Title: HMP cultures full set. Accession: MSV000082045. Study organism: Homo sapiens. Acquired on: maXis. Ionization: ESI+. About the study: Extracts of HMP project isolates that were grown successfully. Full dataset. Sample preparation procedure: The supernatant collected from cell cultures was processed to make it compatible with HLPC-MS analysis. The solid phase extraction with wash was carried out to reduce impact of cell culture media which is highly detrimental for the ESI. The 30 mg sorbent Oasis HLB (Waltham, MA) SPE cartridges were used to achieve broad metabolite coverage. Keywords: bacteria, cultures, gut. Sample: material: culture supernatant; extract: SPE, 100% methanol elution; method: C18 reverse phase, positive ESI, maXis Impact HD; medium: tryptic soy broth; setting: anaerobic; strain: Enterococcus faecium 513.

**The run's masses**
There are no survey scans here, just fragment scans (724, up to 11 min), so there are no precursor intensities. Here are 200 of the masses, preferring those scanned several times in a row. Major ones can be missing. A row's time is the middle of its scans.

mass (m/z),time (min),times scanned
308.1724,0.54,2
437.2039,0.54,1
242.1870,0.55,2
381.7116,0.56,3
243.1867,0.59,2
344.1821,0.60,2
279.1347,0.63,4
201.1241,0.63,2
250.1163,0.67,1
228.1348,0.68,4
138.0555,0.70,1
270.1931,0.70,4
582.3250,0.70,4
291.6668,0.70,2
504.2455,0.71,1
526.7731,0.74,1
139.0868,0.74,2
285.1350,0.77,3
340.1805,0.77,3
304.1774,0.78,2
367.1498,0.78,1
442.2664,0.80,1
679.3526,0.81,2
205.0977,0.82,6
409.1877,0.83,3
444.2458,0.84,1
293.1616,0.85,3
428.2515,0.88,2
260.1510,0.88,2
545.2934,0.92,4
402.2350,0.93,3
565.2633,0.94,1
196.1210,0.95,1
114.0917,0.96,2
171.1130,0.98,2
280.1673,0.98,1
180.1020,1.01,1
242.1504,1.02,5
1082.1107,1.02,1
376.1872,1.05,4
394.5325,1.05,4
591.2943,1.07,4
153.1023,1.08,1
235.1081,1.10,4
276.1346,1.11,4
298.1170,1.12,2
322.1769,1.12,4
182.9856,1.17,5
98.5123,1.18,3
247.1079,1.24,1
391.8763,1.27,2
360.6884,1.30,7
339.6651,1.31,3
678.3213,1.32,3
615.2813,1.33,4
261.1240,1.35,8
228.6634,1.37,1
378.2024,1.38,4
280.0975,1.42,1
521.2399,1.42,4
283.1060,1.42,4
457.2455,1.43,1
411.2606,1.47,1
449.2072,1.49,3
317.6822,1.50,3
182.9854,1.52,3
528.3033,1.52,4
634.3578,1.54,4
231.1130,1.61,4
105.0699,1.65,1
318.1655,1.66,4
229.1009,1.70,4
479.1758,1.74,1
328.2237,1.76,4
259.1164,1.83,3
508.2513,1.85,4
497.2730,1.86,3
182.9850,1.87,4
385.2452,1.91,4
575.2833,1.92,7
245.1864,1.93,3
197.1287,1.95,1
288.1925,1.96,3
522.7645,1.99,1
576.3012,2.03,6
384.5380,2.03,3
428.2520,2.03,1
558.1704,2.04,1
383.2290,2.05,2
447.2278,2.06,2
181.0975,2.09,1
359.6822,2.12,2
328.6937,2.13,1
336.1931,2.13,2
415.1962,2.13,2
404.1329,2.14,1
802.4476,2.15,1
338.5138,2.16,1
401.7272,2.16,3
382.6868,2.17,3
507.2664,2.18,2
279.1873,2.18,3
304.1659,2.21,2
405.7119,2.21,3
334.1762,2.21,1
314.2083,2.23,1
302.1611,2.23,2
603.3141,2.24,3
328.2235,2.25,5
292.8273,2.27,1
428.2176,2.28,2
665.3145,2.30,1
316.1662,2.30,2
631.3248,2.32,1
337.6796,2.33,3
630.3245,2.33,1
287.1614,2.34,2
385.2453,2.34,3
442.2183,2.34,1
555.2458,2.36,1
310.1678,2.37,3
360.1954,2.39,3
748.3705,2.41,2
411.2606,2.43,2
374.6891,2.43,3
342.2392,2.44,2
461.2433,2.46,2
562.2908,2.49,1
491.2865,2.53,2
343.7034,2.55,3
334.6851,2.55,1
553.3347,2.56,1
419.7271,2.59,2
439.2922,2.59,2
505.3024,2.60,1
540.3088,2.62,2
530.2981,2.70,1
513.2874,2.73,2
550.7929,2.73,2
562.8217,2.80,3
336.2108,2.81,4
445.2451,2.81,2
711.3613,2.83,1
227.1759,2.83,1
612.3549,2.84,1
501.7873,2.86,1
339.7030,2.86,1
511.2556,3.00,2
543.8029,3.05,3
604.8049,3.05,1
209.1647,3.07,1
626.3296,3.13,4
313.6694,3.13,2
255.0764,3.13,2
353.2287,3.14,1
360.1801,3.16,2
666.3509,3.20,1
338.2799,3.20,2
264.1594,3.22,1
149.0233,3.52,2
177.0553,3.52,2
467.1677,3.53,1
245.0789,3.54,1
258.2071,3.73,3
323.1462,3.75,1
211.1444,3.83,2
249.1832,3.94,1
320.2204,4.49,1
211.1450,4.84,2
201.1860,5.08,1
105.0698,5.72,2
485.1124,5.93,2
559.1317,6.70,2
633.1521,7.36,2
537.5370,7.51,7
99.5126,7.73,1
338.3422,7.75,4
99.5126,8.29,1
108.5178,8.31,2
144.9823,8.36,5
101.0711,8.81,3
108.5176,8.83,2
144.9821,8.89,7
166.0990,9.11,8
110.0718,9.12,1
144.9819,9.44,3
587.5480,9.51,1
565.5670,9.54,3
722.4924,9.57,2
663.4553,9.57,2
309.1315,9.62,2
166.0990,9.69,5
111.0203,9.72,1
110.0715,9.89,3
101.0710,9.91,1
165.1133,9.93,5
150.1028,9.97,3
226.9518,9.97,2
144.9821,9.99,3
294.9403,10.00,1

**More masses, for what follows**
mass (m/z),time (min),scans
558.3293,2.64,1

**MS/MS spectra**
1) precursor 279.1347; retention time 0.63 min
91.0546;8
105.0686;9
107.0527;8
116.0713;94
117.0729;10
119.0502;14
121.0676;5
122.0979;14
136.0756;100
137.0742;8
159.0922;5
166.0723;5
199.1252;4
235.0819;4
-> [M+H]+ of C14H18N2O4. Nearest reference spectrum tyrosyl-proline, NC(Cc1ccc(O)cc1)C(=O)N1CCCC1C(=O)O; the fit is partial, so an isomer is as likely. Compound class: Carboxylic acids and derivatives.
Annotated peaks:
- 91.0546 C7H7+
- 116.0713 C5H10NO2+
- 136.0756 C8H10NO+

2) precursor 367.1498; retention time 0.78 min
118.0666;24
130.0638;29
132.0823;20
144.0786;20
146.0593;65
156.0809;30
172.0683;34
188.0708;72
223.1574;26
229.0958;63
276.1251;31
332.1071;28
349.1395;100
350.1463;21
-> [M+H]+ of C17H22N2O7; a weak lead is 1-beta-D-Glucopyranosyl-L-tryptophan, NC(Cc1cn(C2OC(CO)C(O)C(O)C2O)c2ccccc12)C(=O)O or something close to it. Estimated probability 0.65.
Structure candidates for C17H22N2O7 [M+H]+, most likely first:
- 1-beta-D-Glucopyranosyl-L-tryptophan, NC(Cc1cn(C2OC(CO)C(O)C(O)C2O)c2ccccc12)C(=O)O 0.16
- Tryptophan 2-C-mannoside, NC(Cc1c(C2OC(CO)C(O)C(O)C2O)[nH]c2ccccc12)C(=O)O 0.04
- something else 0.80
Annotated peaks:
- 130.0638 C9H8N+
- 146.0593 C9H8NO+
- 156.0809 C11H10N+
- 188.0708 C11H10NO2+
- 223.1574 C13H21NO2+•
- 229.0958 C13H13N2O2+
- 349.1395 C17H21N2O6+
- 350.1463 C17H22N2O6+•

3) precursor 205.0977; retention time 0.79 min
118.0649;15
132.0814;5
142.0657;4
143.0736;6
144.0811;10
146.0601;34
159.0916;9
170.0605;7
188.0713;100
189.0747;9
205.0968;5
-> Level 2: Tryptophan | C11H12N2O2 | [M+H]+ | NC(Cc1c[nH]c2ccccc12)C(=O)O The spectrum does not separate it from O=C(O)CNCc1c[nH]c2ccccc12. Compound class: Indoles and derivatives.
Annotated peaks:
- 118.0649 C8H8N+
- 132.0814 C9H10N+
- 142.0657 C10H8N+
- 144.0811 C10H10N+
- 146.0601 C9H8NO+
- 159.0916 C10H11N2+
- 170.0605 C11H8NO+
- 188.0713 C11H10NO2+
- 205.0968 C11H13N2O2+ precursor

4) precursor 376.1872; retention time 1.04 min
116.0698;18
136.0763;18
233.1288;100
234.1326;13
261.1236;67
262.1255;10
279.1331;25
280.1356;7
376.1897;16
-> Likely Pro-Tyr-Pro, O=C(NC(Cc1ccc(O)cc1)C(=O)N1CCCC1C(=O)O)C1CCCN1 or a close isomer (C19H25N3O5, [M+H]+). Estimated probability 0.74.
Annotated peaks:
- 116.0698 C5H10NO2+
- 136.0763 C8H10NO+
- 233.1288 C13H17N2O2+
- 261.1236 C14H17N2O3+
- 279.1331 C14H19N2O4+
- 376.1897 C19H26N3O5+ precursor

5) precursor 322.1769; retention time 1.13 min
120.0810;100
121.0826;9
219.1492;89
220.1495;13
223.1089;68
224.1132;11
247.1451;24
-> Likely Val-Phe-Gly, CC(C)C(N)C(=O)NC(Cc1ccccc1)C(=O)NCC(=O)O or a close isomer (C16H23N3O4, [M+H]+). Estimated probability 0.79. Class: Polypeptides.
Annotated peaks:
- 120.0810 C8H10N+
- 219.1492 C13H19N2O+
- 223.1089 C14H13N3+•
- 247.1451 C14H19N2O2+

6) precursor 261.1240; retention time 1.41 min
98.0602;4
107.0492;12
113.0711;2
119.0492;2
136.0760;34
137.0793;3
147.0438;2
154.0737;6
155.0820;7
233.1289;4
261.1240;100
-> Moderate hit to cyclo(tyrosyl-prolyl), c1cc(CC2N=C(O)C3CCCN3C2=O)ccc1O; C14H16N2O3 as [M+H]+. The formula is firmer than the structure. (Organic acids and derivatives > Carboxylic acids and derivatives).
Annotated peaks:
- 98.0602 C5H8NO+
- 107.0492 C7H7O+
- 113.0711 C5H9N2O+
- 119.0492 C8H7O+
- 136.0760 C8H10NO+
- 147.0438 C9H7O2+
- 154.0737 C7H10N2O2+•
- 155.0820 C7H11N2O2+
- 233.1289 C13H17N2O2+
- 261.1240 C14H17N2O3+ precursor

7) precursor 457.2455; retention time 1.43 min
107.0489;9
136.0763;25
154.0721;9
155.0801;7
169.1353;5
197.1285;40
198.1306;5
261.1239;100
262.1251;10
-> [M+H]+ of C24H32N4O5; a weak lead is Mabetailiamide, CC(C)C1NC(=O)C2CCCN2C(=O)C(Cc2ccc(O)cc2)NC(=O)C2CCCN2C1=O or something close to it. Estimated probability 0.60. Class: Carboxylic acids and derivatives.
Annotated peaks:
- 107.0489 C7H7O+
- 136.0763 C8H10NO+
- 155.0801 C7H11N2O2+
- 197.1285 C10H17N2O2+
- 261.1239 C14H17N2O3+

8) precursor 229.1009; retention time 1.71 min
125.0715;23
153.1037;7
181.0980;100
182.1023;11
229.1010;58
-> [M+H]+ of C10H16N2O2S; a weak lead is cyclo(methionylpropyl), CSCCC1NC(=O)C2CCCN2C1=O or something close to it. Estimated probability 0.60.
Annotated peaks:
- 125.0715 C6H9N2O+
- 181.0980 C9H13N2O2+
- 229.1010 C10H17N2O2S+ precursor

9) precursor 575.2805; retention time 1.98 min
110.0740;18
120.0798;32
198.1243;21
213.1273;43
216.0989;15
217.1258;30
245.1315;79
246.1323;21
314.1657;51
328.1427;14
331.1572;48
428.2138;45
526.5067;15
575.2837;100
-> [M+H]+ of C27H38N6O8; a weak lead is NC(=O)CCC(NC(=O)C1CCCN1C(=O)C1CCCN1C(=O)C(N)Cc1ccccc1)C(=O)NC(CO)C(=O)O or something close to it. Estimated probability 0.70. Class: Polypeptides. This scan alone may not settle the call.
Annotated peaks:
- 120.0798 C8H10N+
- 213.1273 C15H17O+
- 245.1315 C19H17+
- 328.1427 C18H20N2O4+•
- 331.1572 C8H23N6O8+
- 575.2837 C27H39N6O8+ precursor

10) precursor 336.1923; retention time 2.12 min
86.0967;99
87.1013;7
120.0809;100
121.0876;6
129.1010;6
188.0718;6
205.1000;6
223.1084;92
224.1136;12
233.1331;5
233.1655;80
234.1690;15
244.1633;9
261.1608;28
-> [M+H]+ of C17H25N3O4; a weak lead is Leu-Phe-Gly, CC(C)CC(N)C(=O)NC(Cc1ccccc1)C(=O)NCC(=O)O or something close to it. Estimated probability 0.52. Class: Polypeptides.
Structure candidates for C17H25N3O4 [M+H]+, most likely first:
- Leu-Phe-Gly, CC(C)CC(N)C(=O)NC(Cc1ccccc1)C(=O)NCC(=O)O 0.38
- Ile-Phe-Gly, CCC(C)C(N)C(=O)NC(Cc1ccccc1)C(=O)NCC(=O)O 0.07
- something else 0.55
Annotated peaks:
- 86.0967 C5H12N+
- 120.0809 C8H10N+
- 129.1010 C6H13N2O+
- 205.1000 C16H13+
- 223.1084 C11H15N2O3+
- 233.1655 C14H21N2O+
- 244.1633 C11H22N3O3+
- 261.1608 C15H21N2O2+

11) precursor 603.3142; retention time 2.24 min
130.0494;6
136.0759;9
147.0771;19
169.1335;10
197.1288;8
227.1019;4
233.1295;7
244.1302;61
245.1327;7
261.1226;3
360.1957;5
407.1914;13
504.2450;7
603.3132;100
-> Likely CC(C)C(N)C(=O)N1CCCC1C(=O)NC(Cc1ccc(O)cc1)C(=O)N1CCCC1C(=O)NC(CCC(N)=O)C(=O)O or a close isomer (C29H42N6O8, [M+H]+). Estimated probability 0.77.
Annotated peaks:
- 130.0494 C5H8NO3+
- 136.0759 C8H10NO+
- 147.0771 C5H11N2O3+
- 169.1335 C9H17N2O+
- 197.1288 C10H17N2O2+
- 233.1295 C13H17N2O2+
- 261.1226 C14H17N2O3+
- 360.1957 C24H26NO2+
- 407.1914 C19H27N4O6+
- 504.2450 C24H34N5O7+
- 603.3132 C29H43N6O8+ precursor

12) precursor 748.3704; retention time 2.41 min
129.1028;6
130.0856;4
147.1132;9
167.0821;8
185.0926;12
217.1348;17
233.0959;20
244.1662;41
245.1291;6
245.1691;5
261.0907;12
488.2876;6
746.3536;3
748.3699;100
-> Likely CSCCC(NC(=O)C(N)CCC(=O)O)C(=O)N1CCCC1C(=O)NC(Cc1ccccc1)C(=O)N1CCCC1C(=O)NC(CCCCN)C(=O)O or a close isomer (C35H53N7O9S, [M+H]+). Estimated probability 0.75.
Annotated peaks:
- 129.1028 C6H13N2O+
- 130.0856 C6H12NO2+
- 147.1132 C6H15N2O2+
- 167.0821 C8H11N2O2+
- 185.0926 C8H13N2O3+
- 245.1291 C14H17N2O2+
- 748.3699 C35H54N7O9S+ precursor

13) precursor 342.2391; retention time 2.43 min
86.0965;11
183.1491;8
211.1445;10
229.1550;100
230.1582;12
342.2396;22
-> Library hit: diprotin A; C17H31N3O4; [M+H]+; CCC(C)C(N)C(=O)N1CCCC1C(=O)NC(C(=O)O)C(C)CC. Isomers are not excluded.
Annotated peaks:
- 86.0965 C5H12N+
- 183.1491 C10H19N2O+
- 211.1445 C11H19N2O2+
- 229.1550 C11H21N2O3+
- 342.2396 C17H32N3O4+ precursor

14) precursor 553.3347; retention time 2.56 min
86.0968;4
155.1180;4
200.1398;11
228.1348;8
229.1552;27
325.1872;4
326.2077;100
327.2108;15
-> [M+H]+ of C26H44N6O7; a weak lead is CCC(C)C(NC(=O)C(N)CC(N)=O)C(=O)N1CCCC1C(=O)N1CCCC1C(=O)NC(CC(C)C)C(=O)O or something close to it. Estimated probability 0.52. Class: Polypeptides.
Annotated peaks:
- 86.0968 C5H12N+
- 155.1180 C8H15N2O+
- 200.1398 C9H18N3O2+
- 229.1552 C11H21N2O3+
- 325.1872 C15H25N4O4+
- 326.2077 C16H28N3O4+

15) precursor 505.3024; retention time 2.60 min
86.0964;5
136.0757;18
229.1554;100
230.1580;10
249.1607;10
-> [M+H]+ of C26H40N4O6; a weak lead is CCC(C)C(NC(=O)C1CCCN1C(=O)C(NC(=O)C(N)Cc1ccc(O)cc1)C(C)CC)C(=O)O or something close to it. Estimated probability 0.53. Class: Polypeptides.
Structure candidates for C26H40N4O6 [M+H]+, most likely first:
- CCC(C)C(NC(=O)C1CCCN1C(=O)C(NC(=O)C(N)Cc1ccc(O)cc1)C(C)CC)C(=O)O 0.38
- CCC(C)C(NC(=O)C1CCCN1C(=O)C(CC(C)C)NC(=O)C(N)Cc1ccc(O)cc1)C(=O)O (in silico) 0.03
- CCC(C)C(NC(=O)C(N)Cc1ccc(O)cc1)C(=O)N1CCCC1C(=O)NC(CC(C)C)C(=O)O (in silico) 0.03
- something else 0.56
Annotated peaks:
- 86.0964 C5H12N+
- 136.0757 C8H10NO+
- 229.1554 C11H21N2O3+
- 249.1607 C14H21N2O2+

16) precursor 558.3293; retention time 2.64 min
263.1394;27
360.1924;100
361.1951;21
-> Likely CC(C)C(N)C(=O)NC(C(=O)N1CCCC1C(=O)N1CCCC1C(=O)NC(Cc1ccccc1)C(=O)O)C(C)C or a close isomer (C29H43N5O6, [M+H]+). Estimated probability 0.78. Class: Polypeptides.
Annotated peaks:
- 263.1394 C14H19N2O3+
- 360.1924 C19H26N3O4+

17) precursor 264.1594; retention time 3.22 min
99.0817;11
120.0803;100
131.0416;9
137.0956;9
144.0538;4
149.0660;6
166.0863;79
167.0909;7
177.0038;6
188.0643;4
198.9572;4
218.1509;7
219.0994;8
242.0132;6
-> [M+H]+ of C15H21NO3; best candidate, uncertain: Phe-C6:0, CCCCCC(=O)NC(Cc1ccccc1)C(=O)O. Estimated probability 0.64.
Structure candidates for C15H21NO3 [M+H]+, most likely first:
- Phe-C6:0, CCCCCC(=O)NC(Cc1ccccc1)C(=O)O 0.64
- 2-(4-methylpentanoylamino)-3-phenylpropanoic acid, CC(C)CCC(=O)NC(Cc1ccccc1)C(=O)O 0.07
- something else 0.29
Annotated peaks:
- 120.0803 C8H10N+
- 137.0956 C9H13O+
- 166.0863 C9H12NO2+
- 219.0994 C13H15O3+

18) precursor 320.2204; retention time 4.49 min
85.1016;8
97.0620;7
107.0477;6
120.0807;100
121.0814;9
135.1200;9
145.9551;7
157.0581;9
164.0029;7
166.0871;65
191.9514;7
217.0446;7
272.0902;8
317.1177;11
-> Likely Phe-C10:0, CCCCCCCCCC(=O)NC(Cc1ccccc1)C(=O)O or a close isomer (C19H29NO3, [M+H]+). Estimated probability 0.75. Class: Carboxylic acids and derivatives.
Structure candidates for C19H29NO3 [M+H]+, most likely first:
- Phe-C10:0, CCCCCCCCCC(=O)NC(Cc1ccccc1)C(=O)O 0.43
- 2-(3,7-dimethyloctanoylamino)-3-phenylpropanoic acid, CC(C)CCCC(C)CC(=O)NC(Cc1ccccc1)C(=O)O 0.15
- something else 0.42
Annotated peaks:
- 85.1016 C6H13+
- 107.0477 C7H7O+
- 120.0807 C8H10N+

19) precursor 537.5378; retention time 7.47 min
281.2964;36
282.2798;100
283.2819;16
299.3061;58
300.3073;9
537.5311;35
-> [M+H]+ of C34H68N2O2; a weak lead is N-[2-(hexadecanoylamino)ethyl]hexadecanamide, CCCCCCCCCCCCCCCC(=O)NCCNC(=O)CCCCCCCCCCCCCCC or something close to it. Estimated probability 0.65. Class: Fatty Acyls.
Annotated peaks:
- 281.2964 C18H37N2+
- 282.2798 C18H36NO+
- 299.3061 C18H39N2O+
- 537.5311 C34H69N2O2+ precursor

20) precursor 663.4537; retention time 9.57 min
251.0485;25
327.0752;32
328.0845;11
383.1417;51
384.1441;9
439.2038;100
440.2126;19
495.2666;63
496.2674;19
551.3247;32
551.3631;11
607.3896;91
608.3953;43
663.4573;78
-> C42H63O4P, [M+H]+: Tris(2,4-di-tert-butylphenyl)phosphate or an isomer (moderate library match). CC(C)(C)c1ccc(OP(=O)(Oc2ccc(C(C)(C)C)cc2C(C)(C)C)Oc2ccc(C(C)(C)C)cc2C(C)(C)C)c(C(C)(C)C)c1. (Organic phosphoric acids and derivatives).
Annotated peaks:
- 327.0752 C18H16O4P+
- 328.0845 C18H17O4P+•
- 383.1417 C22H24O4P+
- 439.2038 C26H32O4P+
- 440.2126 C26H33O4P+•
- 495.2666 C30H40O4P+
- 551.3247 C34H48O4P+
- 607.3896 C38H56O4P+
- 663.4573 C42H64O4P+ precursor

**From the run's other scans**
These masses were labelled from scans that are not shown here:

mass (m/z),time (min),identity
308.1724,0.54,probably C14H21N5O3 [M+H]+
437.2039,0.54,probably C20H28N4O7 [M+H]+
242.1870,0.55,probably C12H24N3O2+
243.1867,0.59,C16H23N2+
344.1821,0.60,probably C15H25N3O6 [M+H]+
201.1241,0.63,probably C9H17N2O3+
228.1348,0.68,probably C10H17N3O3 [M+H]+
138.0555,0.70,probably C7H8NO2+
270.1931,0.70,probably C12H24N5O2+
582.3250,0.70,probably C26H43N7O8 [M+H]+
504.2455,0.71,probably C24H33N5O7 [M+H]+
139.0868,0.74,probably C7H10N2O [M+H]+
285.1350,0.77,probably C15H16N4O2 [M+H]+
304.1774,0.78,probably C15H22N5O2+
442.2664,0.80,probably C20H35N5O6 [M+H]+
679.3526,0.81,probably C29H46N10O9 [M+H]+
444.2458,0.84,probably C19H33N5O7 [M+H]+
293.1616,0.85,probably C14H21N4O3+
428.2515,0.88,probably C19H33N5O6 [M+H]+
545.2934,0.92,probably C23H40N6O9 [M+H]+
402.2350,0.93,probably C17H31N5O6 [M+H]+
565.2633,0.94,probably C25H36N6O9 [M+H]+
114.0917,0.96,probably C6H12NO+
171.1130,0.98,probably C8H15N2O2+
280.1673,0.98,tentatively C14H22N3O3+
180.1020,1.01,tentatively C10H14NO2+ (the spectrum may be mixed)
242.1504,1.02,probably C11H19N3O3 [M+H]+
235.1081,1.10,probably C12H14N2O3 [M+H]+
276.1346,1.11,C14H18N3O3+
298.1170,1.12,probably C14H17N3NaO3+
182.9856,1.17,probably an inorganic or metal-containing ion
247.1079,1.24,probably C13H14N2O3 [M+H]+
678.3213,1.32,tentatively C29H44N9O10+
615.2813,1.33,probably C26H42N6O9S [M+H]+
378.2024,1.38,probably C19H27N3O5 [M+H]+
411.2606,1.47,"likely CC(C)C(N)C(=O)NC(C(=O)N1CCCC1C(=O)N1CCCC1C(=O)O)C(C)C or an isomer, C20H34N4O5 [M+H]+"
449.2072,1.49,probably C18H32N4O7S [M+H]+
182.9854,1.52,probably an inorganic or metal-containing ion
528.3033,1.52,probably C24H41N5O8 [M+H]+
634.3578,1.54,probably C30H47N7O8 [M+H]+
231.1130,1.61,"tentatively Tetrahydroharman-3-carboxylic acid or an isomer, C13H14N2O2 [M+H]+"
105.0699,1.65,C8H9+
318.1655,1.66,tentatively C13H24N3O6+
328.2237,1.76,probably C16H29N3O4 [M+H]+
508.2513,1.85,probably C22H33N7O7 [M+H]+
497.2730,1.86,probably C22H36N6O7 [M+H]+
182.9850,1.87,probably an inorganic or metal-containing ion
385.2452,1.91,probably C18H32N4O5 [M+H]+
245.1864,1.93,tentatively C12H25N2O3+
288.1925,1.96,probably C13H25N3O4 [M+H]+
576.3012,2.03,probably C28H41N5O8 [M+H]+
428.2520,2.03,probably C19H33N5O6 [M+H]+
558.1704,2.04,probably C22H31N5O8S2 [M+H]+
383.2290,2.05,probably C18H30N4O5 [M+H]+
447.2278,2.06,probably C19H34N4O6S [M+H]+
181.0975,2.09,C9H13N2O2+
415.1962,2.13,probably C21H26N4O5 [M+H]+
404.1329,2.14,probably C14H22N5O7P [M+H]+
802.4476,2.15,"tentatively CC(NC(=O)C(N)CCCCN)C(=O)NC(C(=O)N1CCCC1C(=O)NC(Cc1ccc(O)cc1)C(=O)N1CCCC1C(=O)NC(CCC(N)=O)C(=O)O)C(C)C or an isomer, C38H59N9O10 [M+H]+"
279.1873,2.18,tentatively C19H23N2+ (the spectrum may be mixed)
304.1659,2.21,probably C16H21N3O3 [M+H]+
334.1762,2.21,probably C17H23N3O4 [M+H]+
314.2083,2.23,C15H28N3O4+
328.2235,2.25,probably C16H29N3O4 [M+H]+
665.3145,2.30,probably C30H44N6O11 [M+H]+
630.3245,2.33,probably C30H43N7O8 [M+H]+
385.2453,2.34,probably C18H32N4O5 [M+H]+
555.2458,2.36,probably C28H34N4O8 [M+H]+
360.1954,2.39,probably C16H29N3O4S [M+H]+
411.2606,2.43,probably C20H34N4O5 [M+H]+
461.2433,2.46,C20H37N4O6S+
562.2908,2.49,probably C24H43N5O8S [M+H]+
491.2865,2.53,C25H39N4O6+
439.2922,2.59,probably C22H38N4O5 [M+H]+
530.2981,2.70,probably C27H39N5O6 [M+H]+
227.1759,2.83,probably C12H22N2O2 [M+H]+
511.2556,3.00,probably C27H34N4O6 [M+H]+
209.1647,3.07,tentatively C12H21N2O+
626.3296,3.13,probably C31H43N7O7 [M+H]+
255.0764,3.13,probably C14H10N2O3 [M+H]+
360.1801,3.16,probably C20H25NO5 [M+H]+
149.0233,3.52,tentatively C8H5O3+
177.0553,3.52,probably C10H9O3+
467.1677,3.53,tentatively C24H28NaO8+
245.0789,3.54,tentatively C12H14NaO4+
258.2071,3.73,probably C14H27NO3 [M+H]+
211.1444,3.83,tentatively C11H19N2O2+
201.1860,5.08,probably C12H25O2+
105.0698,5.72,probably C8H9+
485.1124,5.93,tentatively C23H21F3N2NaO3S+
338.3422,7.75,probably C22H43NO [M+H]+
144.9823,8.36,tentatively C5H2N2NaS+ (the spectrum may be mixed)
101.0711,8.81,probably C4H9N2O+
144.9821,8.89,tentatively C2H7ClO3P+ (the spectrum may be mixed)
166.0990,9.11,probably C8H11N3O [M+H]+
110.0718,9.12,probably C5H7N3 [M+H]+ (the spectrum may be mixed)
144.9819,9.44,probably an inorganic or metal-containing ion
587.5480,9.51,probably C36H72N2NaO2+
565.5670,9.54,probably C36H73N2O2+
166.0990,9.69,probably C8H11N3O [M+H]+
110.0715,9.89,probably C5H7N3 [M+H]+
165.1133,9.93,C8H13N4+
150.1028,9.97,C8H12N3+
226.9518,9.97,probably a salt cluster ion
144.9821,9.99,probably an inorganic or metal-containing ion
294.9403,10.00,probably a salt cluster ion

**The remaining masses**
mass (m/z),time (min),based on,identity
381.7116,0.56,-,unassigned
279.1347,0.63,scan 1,"tentatively tyrosyl-proline or an isomer, C14H18N2O4 [M+H]+"
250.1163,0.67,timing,probably [M+Na]+ of the molecule that gives 228.1348 (C10H17N3O3)
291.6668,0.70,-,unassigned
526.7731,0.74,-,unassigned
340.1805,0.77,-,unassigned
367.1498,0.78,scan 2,"tentatively 1-beta-D-Glucopyranosyl-L-tryptophan or an isomer, C17H22N2O7 [M+H]+"
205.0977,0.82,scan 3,"putatively Tryptophan or an isomer, C11H12N2O2 [M+H]+"
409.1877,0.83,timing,probably [2M+H]+ of the molecule that gives 205.0977 (putatively Tryptophan or an isomer)
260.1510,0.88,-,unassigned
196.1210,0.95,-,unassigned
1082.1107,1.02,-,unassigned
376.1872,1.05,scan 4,"likely Pro-Tyr-Pro or an isomer, C19H25N3O5 [M+H]+"
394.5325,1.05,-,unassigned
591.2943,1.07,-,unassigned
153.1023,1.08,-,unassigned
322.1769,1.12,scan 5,"likely Val-Phe-Gly or an isomer, C16H23N3O4 [M+H]+"
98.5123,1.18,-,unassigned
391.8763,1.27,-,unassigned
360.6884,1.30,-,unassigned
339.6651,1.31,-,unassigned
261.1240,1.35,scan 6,"tentatively cyclo(tyrosyl-prolyl) or an isomer, C14H16N2O3 [M+H]+"
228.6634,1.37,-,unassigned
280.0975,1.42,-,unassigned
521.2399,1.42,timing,probably [2M+H]+ of the molecule that gives 261.1240 (tentatively cyclo(tyrosyl-prolyl) or an isomer)
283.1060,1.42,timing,probably [M+Na]+ of the molecule that gives 261.1240 (tentatively cyclo(tyrosyl-prolyl) or an isomer)
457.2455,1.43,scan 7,"tentatively Mabetailiamide or an isomer, C24H32N4O5 [M+H]+"
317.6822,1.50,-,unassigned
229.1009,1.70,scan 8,"tentatively cyclo(methionylpropyl) or an isomer, C10H16N2O2S [M+H]+"
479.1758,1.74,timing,probably [2M+Na]+ of the molecule that gives 229.1009 (tentatively cyclo(methionylpropyl) or an isomer)
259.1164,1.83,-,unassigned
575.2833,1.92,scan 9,"tentatively NC(=O)CCC(NC(=O)C1CCCN1C(=O)C1CCCN1C(=O)C(N)Cc1ccccc1)C(=O)NC(CO)C(=O)O or an isomer, C27H38N6O8 [M+H]+"
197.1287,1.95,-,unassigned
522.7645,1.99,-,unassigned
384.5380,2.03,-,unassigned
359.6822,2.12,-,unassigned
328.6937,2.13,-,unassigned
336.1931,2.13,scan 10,"tentatively Leu-Phe-Gly or an isomer, C17H25N3O4 [M+H]+"
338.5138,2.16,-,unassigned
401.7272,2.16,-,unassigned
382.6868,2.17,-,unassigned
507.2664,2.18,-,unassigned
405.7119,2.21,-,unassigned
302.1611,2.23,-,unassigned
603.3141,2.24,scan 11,"likely CC(C)C(N)C(=O)N1CCCC1C(=O)NC(Cc1ccc(O)cc1)C(=O)N1CCCC1C(=O)NC(CCC(N)=O)C(=O)O or an isomer, C29H42N6O8 [M+H]+"
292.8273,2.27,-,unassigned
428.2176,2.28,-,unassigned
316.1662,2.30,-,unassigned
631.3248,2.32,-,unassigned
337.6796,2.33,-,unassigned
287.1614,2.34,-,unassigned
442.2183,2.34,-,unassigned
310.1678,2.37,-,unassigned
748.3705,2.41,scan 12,"likely CSCCC(NC(=O)C(N)CCC(=O)O)C(=O)N1CCCC1C(=O)NC(Cc1ccccc1)C(=O)N1CCCC1C(=O)NC(CCCCN)C(=O)O or an isomer, C35H53N7O9S [M+H]+"
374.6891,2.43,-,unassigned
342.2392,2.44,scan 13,"putatively diprotin A or an isomer, C17H31N3O4 [M+H]+"
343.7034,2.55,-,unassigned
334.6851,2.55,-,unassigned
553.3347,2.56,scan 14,"tentatively CCC(C)C(NC(=O)C(N)CC(N)=O)C(=O)N1CCCC1C(=O)N1CCCC1C(=O)NC(CC(C)C)C(=O)O or an isomer, C26H44N6O7 [M+H]+"
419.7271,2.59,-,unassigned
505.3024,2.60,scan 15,"tentatively CCC(C)C(NC(=O)C1CCCN1C(=O)C(NC(=O)C(N)Cc1ccc(O)cc1)C(C)CC)C(=O)O or an isomer, C26H40N4O6 [M+H]+"
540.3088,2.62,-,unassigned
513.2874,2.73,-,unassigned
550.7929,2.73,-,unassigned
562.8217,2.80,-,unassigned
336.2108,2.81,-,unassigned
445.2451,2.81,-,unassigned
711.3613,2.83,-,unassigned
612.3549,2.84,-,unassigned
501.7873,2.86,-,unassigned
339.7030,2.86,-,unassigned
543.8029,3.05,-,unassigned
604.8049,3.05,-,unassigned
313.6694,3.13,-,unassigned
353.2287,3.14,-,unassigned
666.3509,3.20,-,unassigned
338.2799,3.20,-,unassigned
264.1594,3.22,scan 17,"tentatively Phe-C6:0, C15H21NO3 [M+H]+"
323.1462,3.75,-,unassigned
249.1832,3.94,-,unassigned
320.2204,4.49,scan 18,"likely Phe-C10:0 or an isomer, C19H29NO3 [M+H]+"
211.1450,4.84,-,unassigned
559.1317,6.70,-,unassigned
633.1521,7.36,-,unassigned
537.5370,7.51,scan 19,"tentatively N-[2-(hexadecanoylamino)ethyl]hexadecanamide or an isomer, C34H68N2O2 [M+H]+, usually a lab contaminant"
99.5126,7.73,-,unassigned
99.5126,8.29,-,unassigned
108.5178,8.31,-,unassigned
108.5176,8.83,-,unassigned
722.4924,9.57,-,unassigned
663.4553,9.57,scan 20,"tentatively Tris(2,4-di-tert-butylphenyl)phosphate or an isomer, C42H63O4P [M+H]+, usually a lab contaminant"
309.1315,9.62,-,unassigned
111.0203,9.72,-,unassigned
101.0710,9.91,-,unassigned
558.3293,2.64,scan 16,"likely CC(C)C(N)C(=O)NC(C(=O)N1CCCC1C(=O)N1CCCC1C(=O)NC(Cc1ccccc1)C(=O)O)C(C)C or an isomer, C29H43N5O6 [M+H]+"

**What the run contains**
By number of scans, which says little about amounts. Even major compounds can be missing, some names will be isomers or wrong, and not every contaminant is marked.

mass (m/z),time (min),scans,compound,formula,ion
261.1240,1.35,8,tentatively cyclo(tyrosyl-prolyl) or an isomer,C14H16N2O3,[M+H]+
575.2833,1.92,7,tentatively NC(=O)CCC(NC(=O)C1CCCN1C(=O)C1CCCN1C(=O)C(N)Cc1ccccc1)C(=O)NC(CO)C(=O)O or an isomer,C27H38N6O8,[M+H]+
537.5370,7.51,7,"tentatively N-[2-(hexadecanoylamino)ethyl]hexadecanamide or an isomer, usually a lab contaminant",C34H68N2O2,[M+H]+
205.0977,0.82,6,putatively Tryptophan or an isomer,C11H12N2O2,[M+H]+
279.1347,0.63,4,tentatively tyrosyl-proline or an isomer,C14H18N2O4,[M+H]+
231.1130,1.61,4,tentatively Tetrahydroharman-3-carboxylic acid or an isomer,C13H14N2O2,[M+H]+
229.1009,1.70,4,tentatively cyclo(methionylpropyl) or an isomer,C10H16N2O2S,[M+H]+
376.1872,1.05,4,likely Pro-Tyr-Pro or an isomer,C19H25N3O5,[M+H]+
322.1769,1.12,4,likely Val-Phe-Gly or an isomer,C16H23N3O4,[M+H]+
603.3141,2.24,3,likely CC(C)C(N)C(=O)N1CCCC1C(=O)NC(Cc1ccc(O)cc1)C(=O)N1CCCC1C(=O)NC(CCC(N)=O)C(=O)O or an isomer,C29H42N6O8,[M+H]+
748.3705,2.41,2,likely CSCCC(NC(=O)C(N)CCC(=O)O)C(=O)N1CCCC1C(=O)NC(Cc1ccccc1)C(=O)N1CCCC1C(=O)NC(CCCCN)C(=O)O or an isomer,C35H53N7O9S,[M+H]+
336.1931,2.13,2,tentatively Leu-Phe-Gly or an isomer,C17H25N3O4,[M+H]+
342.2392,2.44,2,putatively diprotin A or an isomer,C17H31N3O4,[M+H]+
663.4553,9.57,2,"tentatively Tris(2,4-di-tert-butylphenyl)phosphate or an isomer, usually a lab contaminant",C42H63O4P,[M+H]+
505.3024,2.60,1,tentatively CCC(C)C(NC(=O)C1CCCN1C(=O)C(NC(=O)C(N)Cc1ccc(O)cc1)C(C)CC)C(=O)O or an isomer,C26H40N4O6,[M+H]+
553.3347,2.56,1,tentatively CCC(C)C(NC(=O)C(N)CC(N)=O)C(=O)N1CCCC1C(=O)N1CCCC1C(=O)NC(CC(C)C)C(=O)O or an isomer,C26H44N6O7,[M+H]+
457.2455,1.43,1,tentatively Mabetailiamide or an isomer,C24H32N4O5,[M+H]+
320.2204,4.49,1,likely Phe-C10:0 or an isomer,C19H29NO3,[M+H]+
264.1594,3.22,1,tentatively Phe-C6:0,C15H21NO3,[M+H]+
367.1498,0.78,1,tentatively 1-beta-D-Glucopyranosyl-L-tryptophan or an isomer,C17H22N2O7,[M+H]+
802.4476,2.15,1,tentatively CC(NC(=O)C(N)CCCCN)C(=O)NC(C(=O)N1CCCC1C(=O)NC(Cc1ccc(O)cc1)C(=O)N1CCCC1C(=O)NC(CCC(N)=O)C(=O)O)C(C)C or an isomer,C38H59N9O10,[M+H]+
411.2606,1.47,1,likely CC(C)C(N)C(=O)NC(C(=O)N1CCCC1C(=O)N1CCCC1C(=O)O)C(C)C or an isomer,C20H34N4O5,[M+H]+
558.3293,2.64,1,likely CC(C)C(N)C(=O)NC(C(=O)N1CCCC1C(=O)N1CCCC1C(=O)NC(Cc1ccccc1)C(=O)O)C(C)C or an isomer,C29H43N5O6,[M+H]+